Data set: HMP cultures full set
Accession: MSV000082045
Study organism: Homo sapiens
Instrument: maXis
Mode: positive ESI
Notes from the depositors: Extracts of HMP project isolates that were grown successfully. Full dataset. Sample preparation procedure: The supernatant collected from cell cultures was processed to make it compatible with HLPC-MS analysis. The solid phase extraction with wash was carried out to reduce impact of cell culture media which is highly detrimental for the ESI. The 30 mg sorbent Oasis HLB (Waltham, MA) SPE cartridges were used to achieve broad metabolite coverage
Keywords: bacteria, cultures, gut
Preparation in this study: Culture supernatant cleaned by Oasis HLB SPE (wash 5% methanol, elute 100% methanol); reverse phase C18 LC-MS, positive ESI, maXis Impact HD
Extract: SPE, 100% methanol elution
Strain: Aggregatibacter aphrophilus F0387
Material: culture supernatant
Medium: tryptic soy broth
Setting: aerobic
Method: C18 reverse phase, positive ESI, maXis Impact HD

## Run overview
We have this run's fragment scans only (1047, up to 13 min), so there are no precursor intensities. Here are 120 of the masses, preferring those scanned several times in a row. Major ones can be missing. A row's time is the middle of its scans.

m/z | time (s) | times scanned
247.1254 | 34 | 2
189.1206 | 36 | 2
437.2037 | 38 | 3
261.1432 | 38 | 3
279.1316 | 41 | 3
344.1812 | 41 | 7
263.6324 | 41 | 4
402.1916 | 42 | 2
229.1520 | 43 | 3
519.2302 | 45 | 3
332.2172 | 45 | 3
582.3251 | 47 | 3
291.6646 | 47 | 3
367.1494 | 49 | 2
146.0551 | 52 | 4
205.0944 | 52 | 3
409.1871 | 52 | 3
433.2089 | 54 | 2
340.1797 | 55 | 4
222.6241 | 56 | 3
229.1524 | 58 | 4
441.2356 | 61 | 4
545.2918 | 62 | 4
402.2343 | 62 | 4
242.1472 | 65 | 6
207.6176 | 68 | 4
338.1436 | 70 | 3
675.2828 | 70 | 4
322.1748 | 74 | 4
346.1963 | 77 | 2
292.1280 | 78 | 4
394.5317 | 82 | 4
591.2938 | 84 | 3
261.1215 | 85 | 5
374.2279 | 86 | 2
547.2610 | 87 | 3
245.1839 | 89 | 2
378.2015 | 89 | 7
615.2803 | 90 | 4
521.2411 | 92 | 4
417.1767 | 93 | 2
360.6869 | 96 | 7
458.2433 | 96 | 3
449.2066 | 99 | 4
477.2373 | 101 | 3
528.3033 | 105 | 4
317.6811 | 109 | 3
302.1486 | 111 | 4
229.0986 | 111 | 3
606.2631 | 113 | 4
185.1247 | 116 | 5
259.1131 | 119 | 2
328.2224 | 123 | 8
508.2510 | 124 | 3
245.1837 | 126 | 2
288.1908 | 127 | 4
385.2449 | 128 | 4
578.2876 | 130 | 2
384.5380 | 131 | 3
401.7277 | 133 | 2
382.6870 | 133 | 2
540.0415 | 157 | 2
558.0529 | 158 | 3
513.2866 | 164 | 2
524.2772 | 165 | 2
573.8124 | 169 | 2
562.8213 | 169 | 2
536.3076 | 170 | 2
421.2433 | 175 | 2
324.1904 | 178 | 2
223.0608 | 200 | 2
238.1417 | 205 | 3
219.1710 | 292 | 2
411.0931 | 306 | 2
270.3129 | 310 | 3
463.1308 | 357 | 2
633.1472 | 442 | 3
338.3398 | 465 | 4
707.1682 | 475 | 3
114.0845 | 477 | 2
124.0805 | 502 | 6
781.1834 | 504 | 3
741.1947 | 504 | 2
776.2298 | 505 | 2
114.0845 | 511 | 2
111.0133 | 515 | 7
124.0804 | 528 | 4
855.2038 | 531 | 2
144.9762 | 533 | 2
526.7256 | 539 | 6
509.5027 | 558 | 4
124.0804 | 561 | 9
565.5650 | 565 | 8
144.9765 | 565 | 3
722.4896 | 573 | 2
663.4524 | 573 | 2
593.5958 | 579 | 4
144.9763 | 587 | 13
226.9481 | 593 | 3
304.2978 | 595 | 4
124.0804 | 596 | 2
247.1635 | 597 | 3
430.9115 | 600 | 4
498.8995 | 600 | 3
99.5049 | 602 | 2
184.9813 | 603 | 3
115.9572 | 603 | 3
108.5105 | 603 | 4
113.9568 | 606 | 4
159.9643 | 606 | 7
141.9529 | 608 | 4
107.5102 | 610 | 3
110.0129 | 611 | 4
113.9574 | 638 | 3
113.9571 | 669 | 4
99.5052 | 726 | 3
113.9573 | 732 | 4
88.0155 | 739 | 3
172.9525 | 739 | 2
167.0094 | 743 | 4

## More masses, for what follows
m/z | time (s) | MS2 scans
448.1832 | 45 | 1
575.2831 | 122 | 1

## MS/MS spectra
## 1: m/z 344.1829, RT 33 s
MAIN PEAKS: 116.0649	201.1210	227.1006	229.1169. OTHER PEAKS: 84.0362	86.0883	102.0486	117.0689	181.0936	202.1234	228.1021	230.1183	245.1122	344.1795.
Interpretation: Likely formula C15H25N3O6 ([M+H]+, ion C15H26N3O6+).

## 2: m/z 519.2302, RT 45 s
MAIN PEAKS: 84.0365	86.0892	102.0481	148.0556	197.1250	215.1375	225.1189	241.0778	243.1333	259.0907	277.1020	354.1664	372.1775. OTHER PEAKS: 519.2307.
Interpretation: Likely formula C21H34N4O11 ([M+H]+, ion C21H35N4O11+). Confidence 0.94. Class: Polypeptides.
Assigned peaks:
m/z 197.1250 C5H17N4O4+
m/z 215.1375 C10H19N2O3+
m/z 225.1189 C6H17N4O5+
m/z 241.0778 C5H13N4O7+
m/z 243.1333 C11H19N2O4+
m/z 259.0907 C10H15N2O6+
m/z 277.1020 C10H17N2O7+
m/z 354.1664 C16H24N3O6+ (loss of C5H11NO5)
m/z 519.2307 C21H35N4O11+ precursor

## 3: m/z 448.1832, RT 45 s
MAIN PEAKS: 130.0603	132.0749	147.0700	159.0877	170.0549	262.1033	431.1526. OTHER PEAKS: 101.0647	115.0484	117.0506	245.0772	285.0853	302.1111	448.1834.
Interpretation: [M+H]+ of C20H25N5O7; a weak lead is NC(=O)CCC(NC(=O)C(CC(=O)O)NC(=O)C(N)Cc1c[nH]c2ccccc12)C(=O)O or something close to it. Confidence 0.67. Class: Polypeptides.
Assigned peaks:
m/z 130.0603 C4H8N3O2+
m/z 159.0877 C5H11N4O2+
m/z 170.0549 C6H8N3O3+
m/z 245.0772 C9H13N2O6+
m/z 262.1033 C9H16N3O6+ (loss of C11H10N2O)
m/z 285.0853 C15H13N2O4+ (loss of C5H13N3O3)
m/z 302.1111 C15H16N3O4+ (loss of C5H10N2O3)
m/z 431.1526 C20H23N4O7+ (loss of NH3)
m/z 448.1834 C20H26N5O7+ precursor

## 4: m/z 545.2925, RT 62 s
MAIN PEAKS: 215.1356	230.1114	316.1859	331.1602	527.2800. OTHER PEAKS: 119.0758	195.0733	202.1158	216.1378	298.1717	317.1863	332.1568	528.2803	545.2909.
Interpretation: Likely formula C23H40N6O9 ([M+H]+, ion C23H41N6O9+). Confidence 0.98. Class: Carboxylic acids and derivatives.
Candidates for C23H40N6O9 [M+H]+, with the chance of each:
CC(C)C(NC(=O)C1CCCN1C(=O)C(NC(=O)C(CCC(N)=O)NC(=O)C(N)C(C)O)C(C)O)C(=O)O (in silico) (22%)
not listed (78%)
Assigned peaks:
m/z 298.1717 C9H24N5O6+
m/z 316.1859 C14H26N3O5+
m/z 331.1602 C13H23N4O6+
m/z 332.1568 C12H22N5O6+
m/z 527.2800 C23H39N6O8+ (loss of H2O)
m/z 545.2909 C23H41N6O9+ precursor

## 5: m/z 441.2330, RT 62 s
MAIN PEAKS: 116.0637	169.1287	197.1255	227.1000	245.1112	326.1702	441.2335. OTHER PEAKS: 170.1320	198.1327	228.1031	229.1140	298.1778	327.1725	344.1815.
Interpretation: Likely formula C20H32N4O7 ([M+H]+, ion C20H33N4O7+). Confidence 0.98.
Candidates for C20H32N4O7 [M+H]+, with the chance of each:
CC(C)C(NC(=O)C1CCCN1)C(=O)NC(CCC(=O)O)C(=O)N1CCCC1C(=O)O (in silico) (15%)
not listed (85%)
Assigned peaks:
m/z 229.1140 C5H17N4O6+
m/z 245.1112 C10H17N2O5+ (loss of C10H16N2O2)
m/z 326.1702 C15H24N3O5+ (loss of C5H9NO2)
m/z 344.1815 C15H26N3O6+ (loss of C5H7NO)
m/z 441.2335 C20H33N4O7+ precursor

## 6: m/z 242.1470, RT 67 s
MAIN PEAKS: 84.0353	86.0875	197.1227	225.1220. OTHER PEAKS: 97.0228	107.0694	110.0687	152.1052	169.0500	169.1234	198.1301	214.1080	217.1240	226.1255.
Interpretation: Likely formula C11H19N3O3 ([M+H]+, ion C11H20N3O3+). Much of the strong signal is not assigned to this ion.

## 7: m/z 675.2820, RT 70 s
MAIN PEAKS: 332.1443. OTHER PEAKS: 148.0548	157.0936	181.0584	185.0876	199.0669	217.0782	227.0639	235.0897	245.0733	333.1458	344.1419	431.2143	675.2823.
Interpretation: Likely formula C27H42N6O14 ([M+H]+, ion C27H43N6O14+). Confidence 0.98. Class: Polypeptides.

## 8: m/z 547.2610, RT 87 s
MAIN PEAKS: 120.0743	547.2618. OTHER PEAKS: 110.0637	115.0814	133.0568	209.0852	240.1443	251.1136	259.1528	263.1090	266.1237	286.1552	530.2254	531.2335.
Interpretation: Likely formula C24H34N8O7 ([M+H]+, ion C24H35N8O7+). Confidence 0.83. Class: Polypeptides. A better scan would help confirm this.
Candidates for C24H34N8O7 [M+H]+, with the chance of each:
N=C(N)NCCCC(NC(=O)C1CCC(=O)N1)C(=O)NC(Cc1ccccc1)C(=O)NC(CC(N)=O)C(=O)O (in silico) (14%)
not listed (86%)
Assigned peaks:
m/z 263.1090 C7H15N6O5+
m/z 286.1552 C16H20N3O2+
m/z 531.2335 C23H31N8O7+ (loss of CH4)
m/z 547.2618 C24H35N8O7+ precursor

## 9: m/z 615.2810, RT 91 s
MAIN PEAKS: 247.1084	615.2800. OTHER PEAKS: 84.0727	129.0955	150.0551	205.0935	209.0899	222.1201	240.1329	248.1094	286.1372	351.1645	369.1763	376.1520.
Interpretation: Likely formula C26H42N6O9S ([M+H]+, ion C26H43N6O9S+). Confidence 0.93. Class: Polypeptides.
Candidates for C26H42N6O9S [M+H]+, with the chance of each:
CSCCC(NC(=O)C1CCCN1C(=O)C(CCC(=O)O)NC(=O)C(CCCCN)NC(=O)C1CCC(=O)N1)C(=O)O (in silico) (23%)
not listed (77%)
Assigned peaks:
m/z 150.0551 C8H8NO2+
m/z 205.0935 C6H13N4O4+
m/z 222.1201 C6H16N5O4+
m/z 240.1329 C11H18N3O3+
m/z 247.1084 C13H15N2O3+
m/z 615.2800 C26H43N6O9S+ precursor

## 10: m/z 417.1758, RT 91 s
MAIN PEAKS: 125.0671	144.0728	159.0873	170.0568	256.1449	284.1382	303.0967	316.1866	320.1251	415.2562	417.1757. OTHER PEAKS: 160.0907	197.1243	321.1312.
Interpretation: [M+H]+ of C20H24N4O6; probably O=C(O)CC(NC(=O)C(Cc1c[nH]c2ccccc12)NC(=O)C1CCCN1)C(=O)O or a near isomer. Confidence 0.76.
Assigned peaks:
m/z 159.0873 C5H11N4O2+
m/z 197.1243 C5H17N4O4+
m/z 284.1382 C16H18N3O2+ (loss of C4H7NO4)
m/z 303.0967 C15H15N2O5+ (loss of C5H10N2O)
m/z 316.1866 C17H24N4O2+•
m/z 417.1757 C20H25N4O6+ precursor

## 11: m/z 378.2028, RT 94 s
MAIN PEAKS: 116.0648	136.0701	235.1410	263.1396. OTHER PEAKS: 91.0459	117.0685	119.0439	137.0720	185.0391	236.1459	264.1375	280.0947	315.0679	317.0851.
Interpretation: Likely formula C19H27N3O5 ([M+H]+, ion C19H28N3O5+). Confidence 0.97. Class: Carboxylic acids and derivatives.
Candidates for C19H27N3O5 [M+H]+, with the chance of each:
Tyr-Val-Pro, CC(C)C(NC(=O)C(N)Cc1ccc(O)cc1)C(=O)N1CCCC1C(=O)O (15%)
Val-Tyr-Pro, CC(C)C(N)C(=O)NC(Cc1ccc(O)cc1)C(=O)N1CCCC1C(=O)O (7%)
not listed (78%)
Assigned peaks:
m/z 119.0439 C3H7N2O3+
m/z 136.0701 C3H10N3O3+
m/z 263.1396 C14H19N2O3+ (loss of C5H9NO2)
m/z 264.1375 C18H18NO+

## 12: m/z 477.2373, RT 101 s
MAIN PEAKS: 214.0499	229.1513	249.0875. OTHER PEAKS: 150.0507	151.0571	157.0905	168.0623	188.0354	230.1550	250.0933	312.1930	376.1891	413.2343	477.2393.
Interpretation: Likely formula C20H36N4O7S ([M+H]+, ion C20H37N4O7S+).

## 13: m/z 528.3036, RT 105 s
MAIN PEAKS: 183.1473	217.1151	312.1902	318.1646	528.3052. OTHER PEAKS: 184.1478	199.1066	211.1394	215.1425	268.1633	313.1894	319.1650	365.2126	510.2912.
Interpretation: Likely formula C24H41N5O8 ([M+H]+, ion C24H42N5O8+). Confidence 0.94. Class: Polypeptides.
Candidates for C24H41N5O8 [M+H]+, with the chance of each:
CC(C)CC(NC(=O)C1CCCN1)C(=O)NC(C(=O)N1CCCC1C(=O)NC(C(=O)O)C(C)O)C(C)O (in silico) (13%)
CCC(C)C(NC(=O)C1CCCN1)C(=O)NC(C(=O)N1CCCC1C(=O)NC(C(=O)O)C(C)O)C(C)O (in silico) (5%)
not listed (82%)
Assigned peaks:
m/z 199.1066 C9H15N2O3+
m/z 211.1394 C6H19N4O4+
m/z 215.1425 C15H19O+
m/z 268.1633 C13H22N3O3+
m/z 312.1902 C15H26N3O4+
m/z 318.1646 C13H24N3O6+
m/z 510.2912 C24H40N5O7+ (loss of H2O)
m/z 528.3052 C24H42N5O8+ precursor

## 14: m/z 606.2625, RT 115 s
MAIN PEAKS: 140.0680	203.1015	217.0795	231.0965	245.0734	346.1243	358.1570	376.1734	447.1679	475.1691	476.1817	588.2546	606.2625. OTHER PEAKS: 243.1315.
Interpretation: Likely formula C24H39N5O13 ([M+H]+, ion C24H40N5O13+). Confidence 0.96.
Assigned peaks:
m/z 140.0680 C5H8N4O+•
m/z 203.1015 C8H15N2O4+
m/z 217.0795 C6H11N5O4+•
m/z 231.0965 C9H15N2O5+
m/z 346.1243 C13H20N3O8+
m/z 358.1570 C10H24N5O9+
m/z 376.1734 C20H26NO6+
m/z 476.1817 C14H30N5O13+ (loss of C10H10)
m/z 606.2625 C24H40N5O13+ precursor

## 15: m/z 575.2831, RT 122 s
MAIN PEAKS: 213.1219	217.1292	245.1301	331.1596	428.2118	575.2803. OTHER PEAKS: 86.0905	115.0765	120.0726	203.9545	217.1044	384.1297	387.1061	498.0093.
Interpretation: [M+H]+ of C27H38N6O8; a weak lead is NC(=O)CCC(NC(=O)C1CCCN1C(=O)C1CCCN1C(=O)C(N)Cc1ccccc1)C(=O)NC(CO)C(=O)O or something close to it. Confidence 0.67. Class: Polypeptides. A better scan would help confirm this.
Assigned peaks:
m/z 213.1219 C10H17N2O3+
m/z 217.1044 C6H13N6O3+
m/z 217.1292 C8H17N4O3+
m/z 245.1301 C19H17+
m/z 331.1596 C13H23N4O6+
m/z 384.1297 C18H18N5O5+ (loss of C9H21NO3)
m/z 428.2118 C18H30N5O7+ (loss of C9H9NO)
m/z 575.2803 C27H39N6O8+ precursor

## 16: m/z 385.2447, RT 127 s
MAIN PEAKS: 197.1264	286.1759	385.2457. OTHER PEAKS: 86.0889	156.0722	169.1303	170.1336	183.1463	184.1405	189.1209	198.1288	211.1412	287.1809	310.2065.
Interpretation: Likely formula C18H32N4O5 ([M+H]+, ion C18H33N4O5+). Confidence 0.97. Class: Polypeptides.
Candidates for C18H32N4O5 [M+H]+, with the chance of each:
CC(C)CC(NC(=O)C1CCCN1C(=O)C(N)C(C)C)C(=O)NCC(=O)O (in silico) (7%)
CCC(C)C(NC(=O)C1CCCN1C(=O)C(N)C(C)C)C(=O)NCC(=O)O (in silico) (4%)
not listed (89%)
Assigned peaks:
m/z 197.1264 C10H17N2O2+ (loss of C8H16N2O3)
m/z 286.1759 C13H24N3O4+ (loss of C5H9NO)
m/z 385.2457 C18H33N4O5+ precursor

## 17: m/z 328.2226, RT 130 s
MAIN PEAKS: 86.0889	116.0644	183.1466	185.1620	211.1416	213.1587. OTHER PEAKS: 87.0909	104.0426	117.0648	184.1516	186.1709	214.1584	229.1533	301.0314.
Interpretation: Likely formula C16H29N3O4 ([M+H]+, ion C16H30N3O4+).

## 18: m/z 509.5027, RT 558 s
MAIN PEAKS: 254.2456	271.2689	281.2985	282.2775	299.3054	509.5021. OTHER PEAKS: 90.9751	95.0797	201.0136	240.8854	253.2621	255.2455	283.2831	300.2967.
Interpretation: [M+H]+ of C32H64N2O2; a weak lead is N-[2-(tetradecanoylamino)ethyl]hexadecanamide, CCCCCCCCCCCCCCCC(=O)NCCNC(=O)CCCCCCCCCCCCC or something close to it. A better scan would help confirm this. Confidence 0.60.
Assigned peaks:
m/z 253.2621 C16H33N2+
m/z 254.2456 C16H32NO+
m/z 282.2775 C18H36NO+
m/z 299.3054 C18H39N2O+
m/z 509.5021 C32H65N2O2+ precursor

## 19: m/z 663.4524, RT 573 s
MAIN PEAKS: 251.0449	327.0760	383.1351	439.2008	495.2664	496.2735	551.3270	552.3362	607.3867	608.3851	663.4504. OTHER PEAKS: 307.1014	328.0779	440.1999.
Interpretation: Formula C42H63O4P, ion [M+H]+. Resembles Tris(2,4-di-tert-butylphenyl)phosphate (CC(C)(C)c1ccc(OP(=O)(Oc2ccc(C(C)(C)C)cc2C(C)(C)C)Oc2ccc(C(C)(C)C)cc2C(C)(C)C)c(C(C)(C)C)c1) but not peak for peak; possibly an isomer. (Organic acids and derivatives > Organic phosphoric acids and derivatives).
Assigned peaks:
m/z 327.0760 C18H16O4P+
m/z 439.2008 C26H32O4P+
m/z 495.2664 C30H40O4P+ (loss of C12H24)
m/z 496.2735 C30H41O4P+•
m/z 551.3270 C34H48O4P+ (loss of C8H16)
m/z 552.3362 C34H49O4P+•
m/z 607.3867 C38H56O4P+ (loss of C4H8)
m/z 663.4504 C42H64O4P+ precursor

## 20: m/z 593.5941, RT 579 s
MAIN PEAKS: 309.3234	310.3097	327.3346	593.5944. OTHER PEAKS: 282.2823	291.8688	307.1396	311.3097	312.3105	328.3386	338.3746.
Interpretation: [M+H]+ of C38H76N2O2; probably CCCCCCCCCCCCCCCCCC(=O)NCCNC(=O)CCCCCCCCCCCCCCCCC or a near isomer. Confidence 0.74. Class: Fatty Acyls.
Assigned peaks:
m/z 309.3234 C20H41N2+
m/z 310.3097 C20H40NO+
m/z 327.3346 C20H43N2O+
m/z 593.5944 C38H77N2O2+ precursor

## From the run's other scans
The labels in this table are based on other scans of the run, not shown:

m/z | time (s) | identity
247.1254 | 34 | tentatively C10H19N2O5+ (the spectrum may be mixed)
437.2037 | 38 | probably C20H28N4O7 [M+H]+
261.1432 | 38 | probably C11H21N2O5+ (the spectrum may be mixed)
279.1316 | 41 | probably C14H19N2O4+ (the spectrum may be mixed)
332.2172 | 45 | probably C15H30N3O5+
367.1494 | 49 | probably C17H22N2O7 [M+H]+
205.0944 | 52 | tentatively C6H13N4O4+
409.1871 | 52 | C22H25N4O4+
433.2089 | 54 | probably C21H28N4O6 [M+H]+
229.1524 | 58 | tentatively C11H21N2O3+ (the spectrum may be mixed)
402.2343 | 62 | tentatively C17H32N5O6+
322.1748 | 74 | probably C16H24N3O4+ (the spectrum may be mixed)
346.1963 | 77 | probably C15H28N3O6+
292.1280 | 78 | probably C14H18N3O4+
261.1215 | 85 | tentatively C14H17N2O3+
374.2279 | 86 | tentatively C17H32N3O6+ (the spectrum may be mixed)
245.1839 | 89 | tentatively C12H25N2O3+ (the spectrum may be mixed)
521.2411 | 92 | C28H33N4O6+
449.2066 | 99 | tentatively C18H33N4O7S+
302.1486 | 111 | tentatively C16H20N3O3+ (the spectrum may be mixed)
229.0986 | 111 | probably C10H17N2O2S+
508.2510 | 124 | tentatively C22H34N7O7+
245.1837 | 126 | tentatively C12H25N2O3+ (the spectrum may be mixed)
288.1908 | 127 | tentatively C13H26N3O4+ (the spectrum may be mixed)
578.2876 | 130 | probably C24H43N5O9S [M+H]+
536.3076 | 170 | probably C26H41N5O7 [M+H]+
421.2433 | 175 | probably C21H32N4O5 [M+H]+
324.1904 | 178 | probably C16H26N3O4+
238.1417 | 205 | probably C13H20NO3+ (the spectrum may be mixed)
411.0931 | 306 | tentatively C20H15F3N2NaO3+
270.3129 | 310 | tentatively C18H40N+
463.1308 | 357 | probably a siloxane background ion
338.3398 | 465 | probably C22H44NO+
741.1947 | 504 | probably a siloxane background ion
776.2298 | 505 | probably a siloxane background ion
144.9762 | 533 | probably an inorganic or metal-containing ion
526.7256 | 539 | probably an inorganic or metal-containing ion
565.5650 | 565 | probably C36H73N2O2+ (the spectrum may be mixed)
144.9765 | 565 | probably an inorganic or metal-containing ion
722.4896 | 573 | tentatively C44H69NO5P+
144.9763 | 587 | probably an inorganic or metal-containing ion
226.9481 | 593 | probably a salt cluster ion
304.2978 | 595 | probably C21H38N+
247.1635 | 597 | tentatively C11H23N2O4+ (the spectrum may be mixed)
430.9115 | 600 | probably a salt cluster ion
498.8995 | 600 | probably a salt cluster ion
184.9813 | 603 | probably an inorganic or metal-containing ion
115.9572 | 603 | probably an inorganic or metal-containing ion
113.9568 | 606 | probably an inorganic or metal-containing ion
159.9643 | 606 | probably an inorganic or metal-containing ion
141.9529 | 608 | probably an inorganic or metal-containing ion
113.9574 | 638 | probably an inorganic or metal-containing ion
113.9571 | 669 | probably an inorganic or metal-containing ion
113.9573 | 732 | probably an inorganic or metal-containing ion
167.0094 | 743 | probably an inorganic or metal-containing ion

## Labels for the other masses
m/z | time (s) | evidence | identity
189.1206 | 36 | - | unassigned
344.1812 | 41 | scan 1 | probably C15H25N3O6 [M+H]+
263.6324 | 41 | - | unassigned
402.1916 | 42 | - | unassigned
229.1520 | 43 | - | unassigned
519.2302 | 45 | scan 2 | probably C21H34N4O11 [M+H]+
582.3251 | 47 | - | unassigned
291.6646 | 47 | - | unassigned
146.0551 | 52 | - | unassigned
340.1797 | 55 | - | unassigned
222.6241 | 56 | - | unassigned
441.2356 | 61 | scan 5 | probably C20H32N4O7 [M+H]+
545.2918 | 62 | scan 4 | probably C23H40N6O9 [M+H]+
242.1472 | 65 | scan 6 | probably C11H19N3O3 [M+H]+ (the spectrum may be mixed)
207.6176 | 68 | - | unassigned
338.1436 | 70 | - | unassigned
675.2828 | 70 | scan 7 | probably C27H42N6O14 [M+H]+
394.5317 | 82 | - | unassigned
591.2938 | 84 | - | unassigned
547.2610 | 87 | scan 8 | probably C24H34N8O7 [M+H]+
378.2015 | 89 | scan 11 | probably C19H27N3O5 [M+H]+
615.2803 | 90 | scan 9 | probably C26H42N6O9S [M+H]+
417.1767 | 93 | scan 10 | likely O=C(O)CC(NC(=O)C(Cc1c[nH]c2ccccc12)NC(=O)C1CCCN1)C(=O)O or an isomer, C20H24N4O6 [M+H]+
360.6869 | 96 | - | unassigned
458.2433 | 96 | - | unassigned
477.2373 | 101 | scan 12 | probably C20H36N4O7S [M+H]+
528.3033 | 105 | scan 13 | probably C24H41N5O8 [M+H]+
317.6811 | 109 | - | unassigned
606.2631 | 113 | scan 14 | probably C24H39N5O13 [M+H]+
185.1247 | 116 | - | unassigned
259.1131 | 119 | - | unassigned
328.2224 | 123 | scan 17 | probably C16H29N3O4 [M+H]+
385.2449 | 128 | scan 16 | probably C18H32N4O5 [M+H]+
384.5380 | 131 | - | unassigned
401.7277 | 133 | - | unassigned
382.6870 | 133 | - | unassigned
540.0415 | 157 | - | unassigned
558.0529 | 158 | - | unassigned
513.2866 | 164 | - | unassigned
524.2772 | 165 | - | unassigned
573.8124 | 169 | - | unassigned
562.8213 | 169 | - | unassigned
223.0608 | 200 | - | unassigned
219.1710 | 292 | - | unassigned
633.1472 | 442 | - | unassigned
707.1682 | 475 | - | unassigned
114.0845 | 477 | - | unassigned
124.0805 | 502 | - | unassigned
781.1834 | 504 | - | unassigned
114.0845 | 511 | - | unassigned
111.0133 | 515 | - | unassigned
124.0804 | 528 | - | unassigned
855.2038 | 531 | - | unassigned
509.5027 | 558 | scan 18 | tentatively N-[2-(tetradecanoylamino)ethyl]hexadecanamide or an isomer, C32H64N2O2 [M+H]+, usually a lab contaminant
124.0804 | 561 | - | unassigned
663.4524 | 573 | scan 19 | tentatively Tris(2,4-di-tert-butylphenyl)phosphate or an isomer, C42H63O4P [M+H]+, usually a lab contaminant
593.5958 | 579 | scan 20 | likely CCCCCCCCCCCCCCCCCC(=O)NCCNC(=O)CCCCCCCCCCCCCCCCC or an isomer, C38H76N2O2 [M+H]+, usually a lab contaminant
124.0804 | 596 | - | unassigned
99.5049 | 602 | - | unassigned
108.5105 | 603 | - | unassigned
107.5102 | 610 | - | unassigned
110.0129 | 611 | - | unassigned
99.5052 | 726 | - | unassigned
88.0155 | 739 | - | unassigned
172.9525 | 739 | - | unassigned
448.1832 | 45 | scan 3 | tentatively NC(=O)CCC(NC(=O)C(CC(=O)O)NC(=O)C(N)Cc1c[nH]c2ccccc12)C(=O)O or an isomer, C20H25N5O7 [M+H]+
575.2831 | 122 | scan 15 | tentatively NC(=O)CCC(NC(=O)C1CCCN1C(=O)C1CCCN1C(=O)C(N)Cc1ccccc1)C(=O)NC(CO)C(=O)O or an isomer, C27H38N6O8 [M+H]+

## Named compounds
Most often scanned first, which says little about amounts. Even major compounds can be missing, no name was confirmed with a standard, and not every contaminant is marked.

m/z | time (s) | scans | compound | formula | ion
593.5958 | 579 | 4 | likely CCCCCCCCCCCCCCCCCC(=O)NCCNC(=O)CCCCCCCCCCCCCCCCC or an isomer, usually a lab contaminant | C38H76N2O2 | [M+H]+
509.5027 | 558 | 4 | tentatively N-[2-(tetradecanoylamino)ethyl]hexadecanamide or an isomer, usually a lab contaminant | C32H64N2O2 | [M+H]+
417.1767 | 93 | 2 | likely O=C(O)CC(NC(=O)C(Cc1c[nH]c2ccccc12)NC(=O)C1CCCN1)C(=O)O or an isomer | C20H24N4O6 | [M+H]+
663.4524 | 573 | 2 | tentatively Tris(2,4-di-tert-butylphenyl)phosphate or an isomer, usually a lab contaminant | C42H63O4P | [M+H]+
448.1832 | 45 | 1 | tentatively NC(=O)CCC(NC(=O)C(CC(=O)O)NC(=O)C(N)Cc1c[nH]c2ccccc12)C(=O)O or an isomer | C20H25N5O7 | [M+H]+
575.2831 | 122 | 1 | tentatively NC(=O)CCC(NC(=O)C1CCCN1C(=O)C1CCCN1C(=O)C(N)Cc1ccccc1)C(=O)NC(CO)C(=O)O or an isomer | C27H38N6O8 | [M+H]+